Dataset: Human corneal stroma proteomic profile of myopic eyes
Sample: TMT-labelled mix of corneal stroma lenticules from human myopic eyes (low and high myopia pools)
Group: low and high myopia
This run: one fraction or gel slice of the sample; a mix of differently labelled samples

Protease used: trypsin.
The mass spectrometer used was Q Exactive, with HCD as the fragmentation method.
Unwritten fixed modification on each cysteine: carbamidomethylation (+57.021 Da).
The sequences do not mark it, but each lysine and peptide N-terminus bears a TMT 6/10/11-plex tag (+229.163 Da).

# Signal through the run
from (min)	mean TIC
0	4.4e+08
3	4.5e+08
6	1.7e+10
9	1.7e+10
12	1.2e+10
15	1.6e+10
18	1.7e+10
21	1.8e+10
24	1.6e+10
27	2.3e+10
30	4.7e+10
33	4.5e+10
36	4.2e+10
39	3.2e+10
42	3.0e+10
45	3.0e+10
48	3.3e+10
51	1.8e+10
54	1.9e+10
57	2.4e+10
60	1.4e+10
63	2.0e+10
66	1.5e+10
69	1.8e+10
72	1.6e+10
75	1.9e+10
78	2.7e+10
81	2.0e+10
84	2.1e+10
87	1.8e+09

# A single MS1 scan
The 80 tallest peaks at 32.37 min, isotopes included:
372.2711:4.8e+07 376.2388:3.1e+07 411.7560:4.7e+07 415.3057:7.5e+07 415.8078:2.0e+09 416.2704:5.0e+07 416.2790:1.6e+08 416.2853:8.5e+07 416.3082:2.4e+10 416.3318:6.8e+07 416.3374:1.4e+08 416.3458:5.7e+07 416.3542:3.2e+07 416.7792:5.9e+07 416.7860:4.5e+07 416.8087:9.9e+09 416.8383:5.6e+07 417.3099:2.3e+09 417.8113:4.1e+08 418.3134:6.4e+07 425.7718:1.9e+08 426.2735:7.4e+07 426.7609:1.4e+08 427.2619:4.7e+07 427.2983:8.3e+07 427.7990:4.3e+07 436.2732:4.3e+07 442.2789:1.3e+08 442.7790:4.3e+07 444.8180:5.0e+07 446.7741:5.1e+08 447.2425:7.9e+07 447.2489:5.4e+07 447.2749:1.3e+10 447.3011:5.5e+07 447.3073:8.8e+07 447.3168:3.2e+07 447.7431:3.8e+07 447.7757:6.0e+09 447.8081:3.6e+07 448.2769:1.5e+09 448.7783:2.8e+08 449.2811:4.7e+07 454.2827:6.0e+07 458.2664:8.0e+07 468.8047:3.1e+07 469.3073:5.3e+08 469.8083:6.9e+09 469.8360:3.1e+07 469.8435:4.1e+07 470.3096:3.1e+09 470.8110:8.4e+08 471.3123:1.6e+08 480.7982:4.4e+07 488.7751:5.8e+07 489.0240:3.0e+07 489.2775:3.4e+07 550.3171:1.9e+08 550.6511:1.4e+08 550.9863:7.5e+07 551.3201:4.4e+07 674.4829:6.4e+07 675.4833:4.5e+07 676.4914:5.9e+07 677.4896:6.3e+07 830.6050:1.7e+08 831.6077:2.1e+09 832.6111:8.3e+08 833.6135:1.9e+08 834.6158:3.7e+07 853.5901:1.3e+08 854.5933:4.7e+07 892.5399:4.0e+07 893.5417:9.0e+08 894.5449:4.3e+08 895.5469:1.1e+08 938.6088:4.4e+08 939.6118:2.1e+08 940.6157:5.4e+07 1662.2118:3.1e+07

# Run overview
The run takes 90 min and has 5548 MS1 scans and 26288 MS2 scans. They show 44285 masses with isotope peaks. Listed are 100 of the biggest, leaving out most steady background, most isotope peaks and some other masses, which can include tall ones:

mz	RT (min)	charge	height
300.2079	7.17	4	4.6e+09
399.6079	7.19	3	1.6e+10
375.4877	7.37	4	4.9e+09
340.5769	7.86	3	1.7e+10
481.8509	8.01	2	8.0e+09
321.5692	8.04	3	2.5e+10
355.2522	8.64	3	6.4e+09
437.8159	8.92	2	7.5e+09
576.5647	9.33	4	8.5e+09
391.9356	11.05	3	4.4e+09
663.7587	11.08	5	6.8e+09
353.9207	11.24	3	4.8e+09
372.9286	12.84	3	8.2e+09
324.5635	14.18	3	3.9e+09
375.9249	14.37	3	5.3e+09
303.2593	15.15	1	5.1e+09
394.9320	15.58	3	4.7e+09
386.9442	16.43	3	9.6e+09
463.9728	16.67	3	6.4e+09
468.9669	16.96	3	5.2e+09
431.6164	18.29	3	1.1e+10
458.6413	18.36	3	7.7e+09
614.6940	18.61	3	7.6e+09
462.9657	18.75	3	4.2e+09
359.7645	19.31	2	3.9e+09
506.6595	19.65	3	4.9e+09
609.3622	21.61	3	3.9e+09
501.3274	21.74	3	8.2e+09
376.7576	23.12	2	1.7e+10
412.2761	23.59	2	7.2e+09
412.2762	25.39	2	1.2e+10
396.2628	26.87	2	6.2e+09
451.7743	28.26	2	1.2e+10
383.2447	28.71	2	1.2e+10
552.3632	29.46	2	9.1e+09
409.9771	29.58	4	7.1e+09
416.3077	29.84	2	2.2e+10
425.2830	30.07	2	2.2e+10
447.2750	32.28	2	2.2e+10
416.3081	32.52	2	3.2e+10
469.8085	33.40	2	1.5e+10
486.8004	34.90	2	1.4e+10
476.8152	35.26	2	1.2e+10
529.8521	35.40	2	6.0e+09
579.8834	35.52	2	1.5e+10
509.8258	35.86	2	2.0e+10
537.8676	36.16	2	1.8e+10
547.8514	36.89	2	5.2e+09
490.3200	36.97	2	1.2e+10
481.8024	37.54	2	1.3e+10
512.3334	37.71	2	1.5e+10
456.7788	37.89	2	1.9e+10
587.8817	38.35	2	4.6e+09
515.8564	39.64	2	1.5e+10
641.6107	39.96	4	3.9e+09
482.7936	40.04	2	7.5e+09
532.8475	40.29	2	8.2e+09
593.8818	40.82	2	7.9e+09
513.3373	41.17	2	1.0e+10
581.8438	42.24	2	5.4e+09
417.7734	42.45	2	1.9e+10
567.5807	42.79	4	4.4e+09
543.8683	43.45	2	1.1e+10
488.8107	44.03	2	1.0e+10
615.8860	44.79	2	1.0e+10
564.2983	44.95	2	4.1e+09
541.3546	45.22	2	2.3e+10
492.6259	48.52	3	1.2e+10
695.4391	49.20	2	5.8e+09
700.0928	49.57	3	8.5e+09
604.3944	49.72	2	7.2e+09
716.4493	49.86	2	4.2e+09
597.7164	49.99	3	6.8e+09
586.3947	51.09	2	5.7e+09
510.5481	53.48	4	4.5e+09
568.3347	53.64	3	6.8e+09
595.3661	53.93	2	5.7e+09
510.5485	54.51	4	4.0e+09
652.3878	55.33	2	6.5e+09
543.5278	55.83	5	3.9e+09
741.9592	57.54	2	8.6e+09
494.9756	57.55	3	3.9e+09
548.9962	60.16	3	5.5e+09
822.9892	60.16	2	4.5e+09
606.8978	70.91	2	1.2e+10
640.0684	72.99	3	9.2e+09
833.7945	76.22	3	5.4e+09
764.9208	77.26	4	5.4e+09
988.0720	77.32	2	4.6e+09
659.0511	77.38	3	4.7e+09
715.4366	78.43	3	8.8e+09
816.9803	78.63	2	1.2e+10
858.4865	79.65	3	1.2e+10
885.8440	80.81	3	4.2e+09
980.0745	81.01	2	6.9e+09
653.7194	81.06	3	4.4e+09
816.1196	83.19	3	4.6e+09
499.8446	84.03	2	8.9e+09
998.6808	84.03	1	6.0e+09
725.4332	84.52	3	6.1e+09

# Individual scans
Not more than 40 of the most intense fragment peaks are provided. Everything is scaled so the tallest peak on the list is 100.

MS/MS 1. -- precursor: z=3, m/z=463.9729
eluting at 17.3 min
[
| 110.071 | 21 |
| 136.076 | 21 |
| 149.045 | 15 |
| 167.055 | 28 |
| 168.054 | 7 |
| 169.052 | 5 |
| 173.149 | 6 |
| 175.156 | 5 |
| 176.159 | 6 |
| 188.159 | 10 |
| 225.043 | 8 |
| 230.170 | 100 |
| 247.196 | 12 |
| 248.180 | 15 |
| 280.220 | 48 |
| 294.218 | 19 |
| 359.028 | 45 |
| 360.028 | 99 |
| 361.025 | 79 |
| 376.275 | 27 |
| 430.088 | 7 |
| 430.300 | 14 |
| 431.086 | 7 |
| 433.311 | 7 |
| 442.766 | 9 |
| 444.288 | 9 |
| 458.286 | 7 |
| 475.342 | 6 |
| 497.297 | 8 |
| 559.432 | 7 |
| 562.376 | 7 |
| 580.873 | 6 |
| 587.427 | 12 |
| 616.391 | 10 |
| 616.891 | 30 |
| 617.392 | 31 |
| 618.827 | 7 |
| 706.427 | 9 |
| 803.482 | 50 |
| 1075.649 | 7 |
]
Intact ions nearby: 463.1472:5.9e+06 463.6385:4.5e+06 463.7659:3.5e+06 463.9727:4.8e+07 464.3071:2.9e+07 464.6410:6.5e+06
Fragment assignments:
mz,ion
376.275,y1
475.342,y2
562.376,y3
706.427,y5
803.482,y6
587.427,b1
294.218,b1^2+
458.286,b5^2+
559.432,a1
230.170,intact tag
Best hit: KPGSSVK 99%

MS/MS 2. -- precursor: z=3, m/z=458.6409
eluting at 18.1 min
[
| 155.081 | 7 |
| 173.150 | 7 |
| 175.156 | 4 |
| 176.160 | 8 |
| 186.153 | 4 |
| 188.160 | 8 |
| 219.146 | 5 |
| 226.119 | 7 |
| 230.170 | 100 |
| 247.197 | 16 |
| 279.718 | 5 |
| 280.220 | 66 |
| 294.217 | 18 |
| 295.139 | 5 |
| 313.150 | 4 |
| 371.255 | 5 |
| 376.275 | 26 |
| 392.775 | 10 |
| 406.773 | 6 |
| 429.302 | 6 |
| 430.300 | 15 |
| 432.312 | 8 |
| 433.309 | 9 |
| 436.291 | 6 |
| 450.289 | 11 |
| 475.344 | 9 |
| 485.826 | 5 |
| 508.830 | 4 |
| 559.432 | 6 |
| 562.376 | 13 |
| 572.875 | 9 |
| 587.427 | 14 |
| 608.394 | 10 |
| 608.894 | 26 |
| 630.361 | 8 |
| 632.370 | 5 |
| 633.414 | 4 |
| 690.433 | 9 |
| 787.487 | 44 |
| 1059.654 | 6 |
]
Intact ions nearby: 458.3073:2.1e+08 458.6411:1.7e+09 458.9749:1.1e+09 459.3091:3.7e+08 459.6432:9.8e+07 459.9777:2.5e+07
Fragment assignments:
mz,ion
376.275,y1
475.344,y2
562.376,y3
633.414,y4
690.433,y5
787.487,y6
587.427,b1
294.217,b1^2+
371.255,b3^2+
406.773,b4^2+
450.289,b5^2+
559.432,a1
226.119,int(PGA)
313.150,int(PGAS)
230.170,intact tag
Best hit: KPGASVK 99%

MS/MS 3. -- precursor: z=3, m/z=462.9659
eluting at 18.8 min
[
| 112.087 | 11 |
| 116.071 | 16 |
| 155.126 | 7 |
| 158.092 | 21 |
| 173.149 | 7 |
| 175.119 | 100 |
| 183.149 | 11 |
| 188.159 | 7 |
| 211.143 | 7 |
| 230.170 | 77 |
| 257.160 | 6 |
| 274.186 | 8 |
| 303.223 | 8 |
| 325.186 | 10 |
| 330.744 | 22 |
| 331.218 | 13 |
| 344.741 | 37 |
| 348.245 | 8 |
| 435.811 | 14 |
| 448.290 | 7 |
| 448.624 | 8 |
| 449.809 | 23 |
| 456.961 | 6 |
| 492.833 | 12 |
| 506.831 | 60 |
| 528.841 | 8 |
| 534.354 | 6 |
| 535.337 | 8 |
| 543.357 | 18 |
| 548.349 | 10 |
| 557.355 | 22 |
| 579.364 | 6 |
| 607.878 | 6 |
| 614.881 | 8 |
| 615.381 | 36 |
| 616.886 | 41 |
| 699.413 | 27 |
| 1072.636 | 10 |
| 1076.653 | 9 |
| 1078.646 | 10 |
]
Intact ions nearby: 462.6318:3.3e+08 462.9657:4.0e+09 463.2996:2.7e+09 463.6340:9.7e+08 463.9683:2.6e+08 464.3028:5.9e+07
Fragment assignments:
mz,ion
175.119,y1
274.186,y2
699.413,y6
528.841,y7^2+
331.218,b1
344.741,b2^2+
449.809,b4^2+
506.831,b5^2+
557.355,b6^2+
158.092,y1-NH3
257.160,y2-NH3
548.349,b6-H2O^2+
303.223,a1
456.961,precursor-H2O^3+
183.149,int(PL-CO)
211.143,int(PL)
325.186,int(PLN)
112.087,immonium R-NH3
230.170,intact tag
Best hit: TKPLNTVR 99%

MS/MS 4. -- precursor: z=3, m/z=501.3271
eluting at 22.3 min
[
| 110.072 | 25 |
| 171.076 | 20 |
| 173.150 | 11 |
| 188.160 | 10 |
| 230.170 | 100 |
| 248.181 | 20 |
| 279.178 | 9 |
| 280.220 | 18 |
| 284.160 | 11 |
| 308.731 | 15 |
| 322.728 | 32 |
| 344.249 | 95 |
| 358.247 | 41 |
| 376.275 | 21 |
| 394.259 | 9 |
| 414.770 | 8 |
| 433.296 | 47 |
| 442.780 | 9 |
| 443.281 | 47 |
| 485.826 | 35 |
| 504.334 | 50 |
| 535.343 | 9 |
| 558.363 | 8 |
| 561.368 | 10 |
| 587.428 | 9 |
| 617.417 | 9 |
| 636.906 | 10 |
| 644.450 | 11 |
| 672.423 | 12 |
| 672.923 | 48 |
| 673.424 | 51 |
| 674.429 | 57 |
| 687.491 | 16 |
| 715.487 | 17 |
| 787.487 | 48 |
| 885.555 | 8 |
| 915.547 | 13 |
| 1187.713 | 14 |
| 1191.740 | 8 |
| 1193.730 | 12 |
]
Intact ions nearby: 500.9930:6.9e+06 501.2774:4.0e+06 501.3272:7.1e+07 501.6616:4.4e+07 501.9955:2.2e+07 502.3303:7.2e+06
Fragment assignments:
mz,ion
376.275,y1
433.296,y2
504.334,y3
617.417,y4
787.487,y6
915.547,y8
587.428,b1
644.450,b2
322.728,b2^2+
715.487,b3
358.247,b3^2+
414.770,b4^2+
885.555,b5
443.281,b5^2+
535.343,b7^2+
687.491,a3
171.076,int(P[Oxidation]G)
284.160,int(P[Oxidation]GL)
230.170,intact tag
Best hit: KGAP[Oxidation]GLAGK 90%

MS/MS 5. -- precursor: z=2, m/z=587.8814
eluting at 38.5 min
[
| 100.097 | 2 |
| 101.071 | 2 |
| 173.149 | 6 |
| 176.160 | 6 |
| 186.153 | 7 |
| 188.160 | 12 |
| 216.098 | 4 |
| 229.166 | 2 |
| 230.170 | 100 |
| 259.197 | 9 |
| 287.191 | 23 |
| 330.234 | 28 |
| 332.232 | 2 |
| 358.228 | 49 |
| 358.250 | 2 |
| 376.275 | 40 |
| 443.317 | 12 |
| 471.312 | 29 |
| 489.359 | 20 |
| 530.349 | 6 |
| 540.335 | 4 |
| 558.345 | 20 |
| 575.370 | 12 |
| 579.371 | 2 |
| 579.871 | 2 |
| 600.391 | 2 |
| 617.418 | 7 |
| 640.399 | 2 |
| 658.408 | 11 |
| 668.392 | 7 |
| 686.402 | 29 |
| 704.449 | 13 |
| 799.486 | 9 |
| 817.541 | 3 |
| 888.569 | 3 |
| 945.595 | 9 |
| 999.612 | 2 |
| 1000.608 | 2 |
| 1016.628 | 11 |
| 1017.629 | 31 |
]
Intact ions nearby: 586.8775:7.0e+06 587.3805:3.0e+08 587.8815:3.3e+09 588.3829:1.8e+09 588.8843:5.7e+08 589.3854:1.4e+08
Fragment assignments:
mz,ion
376.275,y1
489.359,y2
617.418,y3
704.449,y4
817.541,y5
888.569,y6
287.191,b1
358.228,b2
471.312,b3
558.345,b4
686.402,b5
799.486,b6
600.391,y3-NH3
540.335,b4-H2O
668.392,b5-H2O
259.197,a1
330.234,a2
443.317,a3
530.349,a4
658.408,a5
579.371,precursor-NH3^2+
216.098,int(SQ)
101.071,immonium Q
230.170,intact tag
579.871,precursor-NH3^2+ iso1
Best hit: GALSQLK 99%

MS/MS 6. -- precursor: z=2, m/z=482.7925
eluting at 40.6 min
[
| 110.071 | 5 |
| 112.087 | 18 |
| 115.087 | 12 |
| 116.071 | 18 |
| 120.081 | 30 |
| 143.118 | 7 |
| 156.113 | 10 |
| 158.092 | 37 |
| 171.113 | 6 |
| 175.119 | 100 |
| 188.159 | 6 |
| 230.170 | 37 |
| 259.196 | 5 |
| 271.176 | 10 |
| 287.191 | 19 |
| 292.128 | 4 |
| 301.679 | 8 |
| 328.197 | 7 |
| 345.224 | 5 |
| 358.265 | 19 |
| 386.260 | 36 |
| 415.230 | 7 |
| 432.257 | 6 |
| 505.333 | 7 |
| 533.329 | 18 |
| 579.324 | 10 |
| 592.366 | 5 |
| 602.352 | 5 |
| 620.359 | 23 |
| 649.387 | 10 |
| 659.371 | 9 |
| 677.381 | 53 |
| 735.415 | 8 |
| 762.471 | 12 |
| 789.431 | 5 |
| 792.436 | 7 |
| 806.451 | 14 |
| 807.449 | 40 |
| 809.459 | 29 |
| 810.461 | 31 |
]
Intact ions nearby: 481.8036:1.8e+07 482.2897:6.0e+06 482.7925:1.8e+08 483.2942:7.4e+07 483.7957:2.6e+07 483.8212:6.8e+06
Fragment assignments:
mz,ion
175.119,y1
345.224,y3
432.257,y4
579.324,y5
287.191,b1
386.260,b2
533.329,b3
620.359,b4
677.381,b5
158.092,y1-NH3
271.176,y2-NH3
328.197,y3-NH3
415.230,y4-NH3
602.352,b4-H2O
659.371,b5-H2O
259.196,a1
358.265,a2
505.333,a3
592.366,a4
649.387,a5
143.118,int(GL-CO)
171.113,int(GL)
292.128,int(FSG)
112.087,immonium R-NH3
120.081,immonium F
230.170,intact tag
Best hit: GVFSGLR 99%

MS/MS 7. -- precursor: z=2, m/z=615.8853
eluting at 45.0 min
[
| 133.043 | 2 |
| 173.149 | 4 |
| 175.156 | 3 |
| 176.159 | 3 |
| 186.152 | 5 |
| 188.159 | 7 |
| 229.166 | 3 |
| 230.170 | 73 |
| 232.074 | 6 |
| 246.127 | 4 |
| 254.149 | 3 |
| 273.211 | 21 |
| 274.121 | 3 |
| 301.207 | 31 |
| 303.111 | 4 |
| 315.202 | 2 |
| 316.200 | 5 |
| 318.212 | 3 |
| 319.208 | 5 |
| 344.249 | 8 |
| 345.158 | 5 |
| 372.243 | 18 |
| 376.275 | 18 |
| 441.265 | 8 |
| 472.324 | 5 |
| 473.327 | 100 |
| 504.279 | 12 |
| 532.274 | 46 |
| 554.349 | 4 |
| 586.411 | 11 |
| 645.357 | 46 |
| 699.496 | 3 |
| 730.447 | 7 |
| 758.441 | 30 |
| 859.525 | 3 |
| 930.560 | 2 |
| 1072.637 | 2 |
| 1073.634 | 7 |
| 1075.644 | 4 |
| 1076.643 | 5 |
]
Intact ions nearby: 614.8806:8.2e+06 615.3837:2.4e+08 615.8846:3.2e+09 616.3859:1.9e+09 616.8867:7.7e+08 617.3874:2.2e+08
Fragment assignments:
mz,ion
376.275,y1
473.327,y2
586.411,y3
699.496,y4
859.525,y5
930.560,y6
301.207,b1
372.243,b2
532.274,b3
645.357,b4
758.441,b5
273.211,a1
344.249,a2
504.279,a3
730.447,a5
232.074,int(AC)
246.127,int(CL-CO)
274.121,int(CL)
345.158,int(ACL)
133.043,immonium C(cam)
230.170,intact tag
Best hit: AACLLPK 99%

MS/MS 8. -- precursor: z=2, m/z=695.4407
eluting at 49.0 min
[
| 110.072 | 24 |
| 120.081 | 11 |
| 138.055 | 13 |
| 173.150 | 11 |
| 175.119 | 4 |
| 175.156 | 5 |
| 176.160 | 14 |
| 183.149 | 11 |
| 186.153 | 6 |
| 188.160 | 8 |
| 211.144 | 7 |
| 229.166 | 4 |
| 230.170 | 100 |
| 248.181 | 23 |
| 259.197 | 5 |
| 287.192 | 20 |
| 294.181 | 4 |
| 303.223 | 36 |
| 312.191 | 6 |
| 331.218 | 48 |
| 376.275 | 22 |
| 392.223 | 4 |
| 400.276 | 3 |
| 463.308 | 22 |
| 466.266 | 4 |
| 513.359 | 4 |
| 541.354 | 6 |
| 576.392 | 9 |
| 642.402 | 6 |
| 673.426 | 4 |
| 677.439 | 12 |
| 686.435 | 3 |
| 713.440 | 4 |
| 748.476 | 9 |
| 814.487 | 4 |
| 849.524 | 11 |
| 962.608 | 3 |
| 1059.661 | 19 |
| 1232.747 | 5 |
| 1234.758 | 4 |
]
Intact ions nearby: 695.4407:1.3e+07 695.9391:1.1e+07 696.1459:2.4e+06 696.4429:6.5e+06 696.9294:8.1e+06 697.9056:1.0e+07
Fragment assignments:
mz,ion
376.275,y1
463.308,y2
576.392,y3
677.439,y4
748.476,y5
849.524,y6
962.608,y7
1059.661,y8
331.218,b1
541.354,b3
642.402,b4
713.440,b5
814.487,b6
303.223,a1
400.276,a2
513.359,a3
686.435,precursor-H2O^2+
183.149,int(PL-CO)
211.144,int(PL)
294.181,int(PLT-H2O)
312.191,int(PLT)
230.170,intact tag
Best hit: TPLTATLSK 99%

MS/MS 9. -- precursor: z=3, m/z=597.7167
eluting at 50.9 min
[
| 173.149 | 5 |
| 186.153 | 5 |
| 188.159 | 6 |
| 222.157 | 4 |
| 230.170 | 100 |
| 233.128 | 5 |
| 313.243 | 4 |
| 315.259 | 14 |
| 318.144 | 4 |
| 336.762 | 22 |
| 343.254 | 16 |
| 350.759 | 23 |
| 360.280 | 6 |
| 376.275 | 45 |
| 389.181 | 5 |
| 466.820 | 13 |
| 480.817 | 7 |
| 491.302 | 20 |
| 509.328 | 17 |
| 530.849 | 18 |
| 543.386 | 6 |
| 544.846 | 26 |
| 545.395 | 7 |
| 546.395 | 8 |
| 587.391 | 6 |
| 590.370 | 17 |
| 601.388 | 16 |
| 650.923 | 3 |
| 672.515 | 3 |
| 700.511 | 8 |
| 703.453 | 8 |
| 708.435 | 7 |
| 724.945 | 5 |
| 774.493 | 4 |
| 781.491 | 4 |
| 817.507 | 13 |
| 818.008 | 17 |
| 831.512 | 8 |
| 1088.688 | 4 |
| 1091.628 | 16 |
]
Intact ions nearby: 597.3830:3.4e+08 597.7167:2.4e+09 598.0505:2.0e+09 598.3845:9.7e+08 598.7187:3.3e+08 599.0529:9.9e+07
Fragment assignments:
mz,ion
376.275,y1
491.302,y2
590.370,y3
703.453,y4
774.493,y5
831.512,y6
1091.628,y8
724.945,y9^2+
343.254,b1
700.511,b2
350.759,b2^2+
480.817,b4^2+
509.328,b5^2+
1088.688,b6
544.846,b6^2+
601.388,b7^2+
650.923,b8^2+
708.435,b9^2+
315.259,a1
672.515,a2
318.144,int(PYG)
389.181,int(PYGA)
230.170,intact tag
Best hit: LKPYGALVDK 99%

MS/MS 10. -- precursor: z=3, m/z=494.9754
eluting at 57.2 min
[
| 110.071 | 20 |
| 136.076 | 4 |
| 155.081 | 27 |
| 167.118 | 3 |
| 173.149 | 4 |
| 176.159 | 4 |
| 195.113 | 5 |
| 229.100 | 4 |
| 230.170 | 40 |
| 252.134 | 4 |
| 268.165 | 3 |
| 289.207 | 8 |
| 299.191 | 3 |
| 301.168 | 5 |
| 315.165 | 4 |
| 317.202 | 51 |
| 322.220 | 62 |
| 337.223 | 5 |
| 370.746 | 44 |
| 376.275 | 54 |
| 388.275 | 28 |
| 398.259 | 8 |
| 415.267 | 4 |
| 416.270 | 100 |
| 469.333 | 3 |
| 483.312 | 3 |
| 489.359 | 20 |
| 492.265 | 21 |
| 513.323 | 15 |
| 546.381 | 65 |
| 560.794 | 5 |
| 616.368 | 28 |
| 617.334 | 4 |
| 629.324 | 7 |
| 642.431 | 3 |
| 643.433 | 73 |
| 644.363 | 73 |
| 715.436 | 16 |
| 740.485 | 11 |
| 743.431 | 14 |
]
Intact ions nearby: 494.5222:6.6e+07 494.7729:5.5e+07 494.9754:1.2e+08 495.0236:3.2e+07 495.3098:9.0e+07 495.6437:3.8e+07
Fragment assignments:
mz,ion
376.275,y1
489.359,y2
546.381,y3
643.433,y4
322.220,y4^2+
740.485,y5
370.746,y5^2+
317.202,b1
416.270,b2
513.323,b3
644.363,b4
743.431,b5
398.259,b2-H2O
289.207,a1
388.275,a2
616.368,a4
715.436,a5
155.081,int(PG)
167.118,int(PP-CO)
195.113,int(PP)
229.100,int(PM)
252.134,int(PPG)
268.165,int(PGI)
230.170,intact tag
Best hit: SVPMVPPGIK 99%

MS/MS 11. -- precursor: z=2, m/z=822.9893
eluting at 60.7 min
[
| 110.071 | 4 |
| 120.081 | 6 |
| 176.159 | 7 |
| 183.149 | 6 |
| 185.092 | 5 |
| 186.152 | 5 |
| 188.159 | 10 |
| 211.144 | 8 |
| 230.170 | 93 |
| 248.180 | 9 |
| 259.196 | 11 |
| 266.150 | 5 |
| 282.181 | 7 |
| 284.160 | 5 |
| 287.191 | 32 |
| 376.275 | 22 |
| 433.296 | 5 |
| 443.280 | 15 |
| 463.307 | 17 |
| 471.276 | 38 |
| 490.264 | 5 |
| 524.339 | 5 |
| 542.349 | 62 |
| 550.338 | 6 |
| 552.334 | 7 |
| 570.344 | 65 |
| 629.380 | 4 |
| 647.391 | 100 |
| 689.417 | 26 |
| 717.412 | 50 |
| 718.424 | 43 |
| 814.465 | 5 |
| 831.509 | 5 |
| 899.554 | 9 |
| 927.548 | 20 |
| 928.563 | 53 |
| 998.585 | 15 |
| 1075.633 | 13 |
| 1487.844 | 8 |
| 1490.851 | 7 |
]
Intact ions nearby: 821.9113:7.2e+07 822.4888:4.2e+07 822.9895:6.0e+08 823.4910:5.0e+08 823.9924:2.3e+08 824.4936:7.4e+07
Fragment assignments:
mz,ion
376.275,y1
463.307,y2
550.338,y3
647.391,y4
718.424,y5
831.509,y6
928.563,y7
1075.633,y8
287.191,b1
471.276,b3
570.344,b4
717.412,b5
814.465,b6
927.548,b7
998.585,b8
629.380,y4-H2O
552.334,b4-H2O
259.196,a1
443.280,a3
542.349,a4
689.417,a5
899.554,a7
183.149,int(PL-CO)
185.092,int(PS)
211.144,int(PL)
266.150,int(PSV-H2O)
282.181,int(PLA)
284.160,int(PSV)
120.081,immonium F
230.170,intact tag
Best hit: GPSVFPLAPSSK 99%

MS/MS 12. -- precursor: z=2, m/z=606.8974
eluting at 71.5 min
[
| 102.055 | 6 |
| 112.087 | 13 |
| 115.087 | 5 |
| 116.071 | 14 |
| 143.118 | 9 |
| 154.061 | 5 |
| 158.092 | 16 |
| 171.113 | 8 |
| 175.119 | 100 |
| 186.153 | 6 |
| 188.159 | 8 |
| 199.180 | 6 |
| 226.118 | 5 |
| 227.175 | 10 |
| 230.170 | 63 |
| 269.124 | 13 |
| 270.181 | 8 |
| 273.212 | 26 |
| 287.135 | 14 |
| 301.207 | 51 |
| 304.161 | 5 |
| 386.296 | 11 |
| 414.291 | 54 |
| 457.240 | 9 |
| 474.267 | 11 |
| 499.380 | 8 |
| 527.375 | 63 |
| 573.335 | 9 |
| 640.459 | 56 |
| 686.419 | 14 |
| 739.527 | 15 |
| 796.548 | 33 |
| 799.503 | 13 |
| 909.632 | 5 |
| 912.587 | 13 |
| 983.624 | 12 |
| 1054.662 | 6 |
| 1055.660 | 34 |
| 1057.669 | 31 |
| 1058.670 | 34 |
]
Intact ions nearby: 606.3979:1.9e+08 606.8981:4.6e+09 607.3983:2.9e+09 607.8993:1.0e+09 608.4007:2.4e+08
Fragment assignments:
mz,ion
175.119,y1
304.161,y2
474.267,y4
573.335,y5
686.419,y6
799.503,y7
912.587,y8
301.207,b1
414.291,b2
527.375,b3
640.459,b4
739.527,b5
796.548,b6
909.632,b7
158.092,y1-NH3
287.135,y2-NH3
457.240,y4-NH3
273.212,a1
386.296,a2
499.380,a3
143.118,int(GL-CO)
171.113,int(GL)
199.180,int(LI-CO)
227.175,int(LI)
270.181,int(LVG)
102.055,immonium E
112.087,immonium R-NH3
230.170,intact tag
Best hit: ALILVGLER 99%

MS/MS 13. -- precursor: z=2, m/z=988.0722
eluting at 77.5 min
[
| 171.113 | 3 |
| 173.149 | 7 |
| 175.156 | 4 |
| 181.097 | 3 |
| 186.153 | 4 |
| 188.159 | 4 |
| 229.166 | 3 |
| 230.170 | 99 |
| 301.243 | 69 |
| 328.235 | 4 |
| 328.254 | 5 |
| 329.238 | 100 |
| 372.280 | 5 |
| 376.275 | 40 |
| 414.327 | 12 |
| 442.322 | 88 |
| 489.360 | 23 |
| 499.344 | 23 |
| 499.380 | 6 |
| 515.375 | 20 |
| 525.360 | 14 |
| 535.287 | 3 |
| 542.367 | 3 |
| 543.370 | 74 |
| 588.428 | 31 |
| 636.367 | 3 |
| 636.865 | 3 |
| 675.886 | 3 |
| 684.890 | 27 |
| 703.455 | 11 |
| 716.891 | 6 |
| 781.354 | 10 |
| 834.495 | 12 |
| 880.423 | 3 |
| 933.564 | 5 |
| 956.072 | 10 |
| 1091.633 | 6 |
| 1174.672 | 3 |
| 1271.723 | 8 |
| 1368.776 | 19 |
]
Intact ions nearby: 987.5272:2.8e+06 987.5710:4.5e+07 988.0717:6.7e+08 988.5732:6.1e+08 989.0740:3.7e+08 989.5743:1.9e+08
Fragment assignments:
mz,ion
376.275,y1
489.360,y2
588.428,y3
703.455,y4
834.495,y5
933.564,y6
1091.633,y8
716.891,y11^2+
329.238,b1
442.322,b2
543.370,b3
1174.672,y9-CH4SO
1271.723,y10-CH4SO
1368.776,y11-CH4SO
684.890,y11-CH4SO^2+
525.360,b3-H2O
301.243,a1
414.327,a2
515.375,a3
956.072,precursor-CH4SO^2+
230.170,intact tag
Best hit: VLTPPM[Oxidation]GTVMDVLK 99%

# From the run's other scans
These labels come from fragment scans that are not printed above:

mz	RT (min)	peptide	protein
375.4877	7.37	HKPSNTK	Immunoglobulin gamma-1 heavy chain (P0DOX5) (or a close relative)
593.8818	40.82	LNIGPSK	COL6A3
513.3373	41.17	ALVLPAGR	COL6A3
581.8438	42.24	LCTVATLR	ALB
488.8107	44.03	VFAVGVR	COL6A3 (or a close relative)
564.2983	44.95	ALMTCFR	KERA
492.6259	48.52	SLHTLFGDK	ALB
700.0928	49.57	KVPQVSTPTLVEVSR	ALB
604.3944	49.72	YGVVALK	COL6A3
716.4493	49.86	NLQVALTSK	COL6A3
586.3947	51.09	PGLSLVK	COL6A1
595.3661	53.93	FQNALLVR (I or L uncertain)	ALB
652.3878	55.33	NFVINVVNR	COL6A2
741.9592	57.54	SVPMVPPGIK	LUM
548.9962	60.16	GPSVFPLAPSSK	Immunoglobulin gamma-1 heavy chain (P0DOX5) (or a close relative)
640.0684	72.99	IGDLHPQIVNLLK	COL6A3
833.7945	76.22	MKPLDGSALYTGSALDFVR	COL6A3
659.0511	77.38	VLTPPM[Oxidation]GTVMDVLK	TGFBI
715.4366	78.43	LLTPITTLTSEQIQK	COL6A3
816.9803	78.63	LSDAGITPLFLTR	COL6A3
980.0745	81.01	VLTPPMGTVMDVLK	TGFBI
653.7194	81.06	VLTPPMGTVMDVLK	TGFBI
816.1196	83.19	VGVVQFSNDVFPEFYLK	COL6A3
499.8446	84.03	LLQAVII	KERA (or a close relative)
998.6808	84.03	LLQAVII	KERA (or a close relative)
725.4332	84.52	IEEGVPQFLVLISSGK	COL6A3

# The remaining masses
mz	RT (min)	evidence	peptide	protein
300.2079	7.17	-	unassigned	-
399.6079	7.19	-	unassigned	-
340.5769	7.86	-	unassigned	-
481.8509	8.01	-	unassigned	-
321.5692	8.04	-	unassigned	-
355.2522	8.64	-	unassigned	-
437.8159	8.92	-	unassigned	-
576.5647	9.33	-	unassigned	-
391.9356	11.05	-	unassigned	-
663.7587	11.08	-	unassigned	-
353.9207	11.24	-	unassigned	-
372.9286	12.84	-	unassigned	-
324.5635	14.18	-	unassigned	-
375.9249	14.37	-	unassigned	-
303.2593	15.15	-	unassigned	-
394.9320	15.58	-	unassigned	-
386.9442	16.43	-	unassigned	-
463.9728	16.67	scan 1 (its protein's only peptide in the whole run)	KPGSSVK	IGHV1-69D (or a close relative) (rests on one peptide)
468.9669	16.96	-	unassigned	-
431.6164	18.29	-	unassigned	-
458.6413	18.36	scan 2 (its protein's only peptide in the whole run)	KPGASVK	IGHV7-4-1 (or a close relative) (rests on one peptide)
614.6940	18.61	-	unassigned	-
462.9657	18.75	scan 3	TKPLNTVR	COL12A1
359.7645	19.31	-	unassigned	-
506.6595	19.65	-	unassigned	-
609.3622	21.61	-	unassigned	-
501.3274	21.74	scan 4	KGAP[Oxidation]GLAGK	COL6A2
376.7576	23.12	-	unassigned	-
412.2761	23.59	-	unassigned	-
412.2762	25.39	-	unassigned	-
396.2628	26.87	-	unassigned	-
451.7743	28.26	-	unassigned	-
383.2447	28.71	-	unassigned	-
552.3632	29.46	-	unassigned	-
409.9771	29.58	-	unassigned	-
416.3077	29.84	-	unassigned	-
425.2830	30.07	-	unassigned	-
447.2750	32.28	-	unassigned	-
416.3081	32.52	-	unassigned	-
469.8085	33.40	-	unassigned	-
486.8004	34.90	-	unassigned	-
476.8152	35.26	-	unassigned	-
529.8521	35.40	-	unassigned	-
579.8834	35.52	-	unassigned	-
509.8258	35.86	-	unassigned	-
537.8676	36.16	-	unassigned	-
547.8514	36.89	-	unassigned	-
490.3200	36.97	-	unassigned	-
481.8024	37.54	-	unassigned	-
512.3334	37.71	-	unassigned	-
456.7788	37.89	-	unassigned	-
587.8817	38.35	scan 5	GALSQLK	KERA
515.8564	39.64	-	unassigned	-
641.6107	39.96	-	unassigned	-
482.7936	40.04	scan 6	GVFSGLR	BGN (or a close relative)
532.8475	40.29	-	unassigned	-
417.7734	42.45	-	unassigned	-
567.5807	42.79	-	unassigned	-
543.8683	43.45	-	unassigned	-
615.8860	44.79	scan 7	AACLLPK	ALB
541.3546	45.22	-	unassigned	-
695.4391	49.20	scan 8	TPLTATLSK	IGHA1
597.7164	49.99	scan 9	LKPYGALVDK	COL6A1
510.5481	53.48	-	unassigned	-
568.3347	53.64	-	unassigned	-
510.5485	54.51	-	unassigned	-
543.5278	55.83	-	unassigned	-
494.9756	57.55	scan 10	SVPMVPPGIK	LUM
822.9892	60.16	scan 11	GPSVFPLAPSSK	Immunoglobulin gamma-1 heavy chain (P0DOX5) (or a close relative)
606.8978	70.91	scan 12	ALILVGLER	COL6A3
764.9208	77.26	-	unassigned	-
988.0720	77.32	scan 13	VLTPPM[Oxidation]GTVMDVLK	TGFBI
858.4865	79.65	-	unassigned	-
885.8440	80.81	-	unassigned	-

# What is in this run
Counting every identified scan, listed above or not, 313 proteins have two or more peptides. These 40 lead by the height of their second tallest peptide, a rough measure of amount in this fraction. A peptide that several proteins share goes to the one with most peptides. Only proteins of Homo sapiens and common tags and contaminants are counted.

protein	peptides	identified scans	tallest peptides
Collagen alpha-3(VI) chain (COL6A3, P12111)	124	283	1.2e+10 1.2e+10 1.0e+10
Albumin (ALB, P02768)	32	95	1.2e+10 1.0e+10 8.5e+09
Collagen alpha-1(VI) chain (COL6A1, P12109)	33	117	1.3e+10 6.8e+09 5.7e+09
Collagen alpha-2(VI) chain (COL6A2, P12110)	32	78	8.2e+09 6.5e+09 2.9e+09
Immunoglobulin gamma-1 heavy chain (P0DOX5)	28	69	5.5e+09 4.9e+09 3.7e+09
Keratocan (KERA, O60938)	24	88	8.9e+09 4.6e+09 4.1e+09
Transforming growth factor-beta-induced protein ig-h3 (TGFBI, Q15582)	57	160	6.9e+09 3.4e+09 1.7e+09
Collagen alpha-1(XII) chain (COL12A1, Q99715)	41	84	4.2e+09 3.1e+09 1.5e+09
Aldehyde dehydrogenase, dimeric NADP-preferring (ALDH3A1, P30838)	18	48	3.4e+09 2.6e+09 1.3e+09
Lumican (LUM, P51884)	21	98	8.6e+09 2.4e+09 1.6e+09
Immunoglobulin heavy constant gamma 2 (IGHG2, P01859)	11	24	3.0e+09 2.4e+09 5.8e+07
Immunoglobulin heavy constant alpha 1 (IGHA1, P01876)	8	17	5.8e+09 2.4e+09 8.7e+08
Histone H1.4 (H1-4, P10412)	7	17	2.4e+09 2.3e+09 9.5e+08
MAM domain-containing protein 2 (MAMDC2, Q7Z304)	13	21	3.2e+09 1.7e+09 2.3e+08
Biglycan (BGN, P21810)	14	51	7.5e+09 1.5e+09 7.5e+08
Decorin (DCN, P07585)	22	67	1.2e+09 9.8e+08 5.2e+08
Immunoglobulin kappa light chain (P0DOX7)	9	20	1.3e+09 9.4e+08 6.7e+08
Pigment epithelium-derived factor (SERPINF1, P36955)	8	15	1.0e+09 9.1e+08 8.3e+08
Immunoglobulin lambda-1 light chain (P0DOX8) (or a close relative)	5	16	2.6e+09 8.5e+08 3.2e+08
Alpha-enolase (ENO1, P06733)	10	15	2.5e+09 7.1e+08 1.6e+08
Angiopoietin-related protein 7 (ANGPTL7, O43827)	10	23	8.6e+08 6.8e+08 1.7e+08
Trypsin (P00761, Sus scrofa), a common contaminant	7	11	7.5e+08 6.1e+08 1.7e+08
Annexin A2 (ANXA2, P07355)	7	12	2.5e+09 6.0e+08 5.1e+08
Complement C3 (C3, P01024)	24	41	7.5e+08 5.8e+08 2.4e+08
Prostaglandin-H2 D-isomerase (PTGDS, P41222)	5	16	9.8e+08 5.6e+08 1.3e+08
Glyceraldehyde-3-phosphate dehydrogenase (GAPDH, P04406)	9	15	1.2e+09 5.0e+08 1.6e+08
Histone H2A.Z (H2AZ1, P0C0S5) (or a close relative)	3	6	2.0e+09 4.9e+08 2.1e+07
Histone H1.2 (H1-2, P16403)	3	5	9.4e+08 4.6e+08 5.4e+07
Gelsolin (GSN, P06396)	13	22	1.3e+09 4.1e+08 3.5e+08
Apolipoprotein A-I (APOA1, P02647)	5	11	8.5e+08 3.9e+08 2.1e+08
Prelamin-A/C (LMNA, P02545)	3	5	3.6e+08 3.1e+08 0
Histone H4 (H4C1, P62805)	3	8	7.3e+08 3.0e+08 1.6e+07
Transketolase (TKT, P29401)	8	18	5.3e+08 2.6e+08 2.1e+08
Thrombospondin-4 (THBS4, P35443)	14	20	3.9e+08 2.5e+08 1.4e+08
Immunoglobulin heavy constant mu (IGHM, P01871) (or a close relative)	6	8	2.6e+08 2.5e+08 1.6e+08
Mimecan (OGN, P20774)	5	6	4.6e+08 2.5e+08 8.4e+07
L-lactate dehydrogenase A chain (LDHA, P00338)	10	15	5.1e+08 2.4e+08 2.5e+07
Coagulation factor XIII A chain (F13A1, P00488)	7	16	2.9e+08 2.3e+08 9.7e+07
Complement factor H (CFH, P08603)	10	15	5.6e+08 2.2e+08 1.3e+08
14-3-3 protein gamma (YWHAG, P61981) (or a close relative)	2	4	7.6e+08 2.2e+08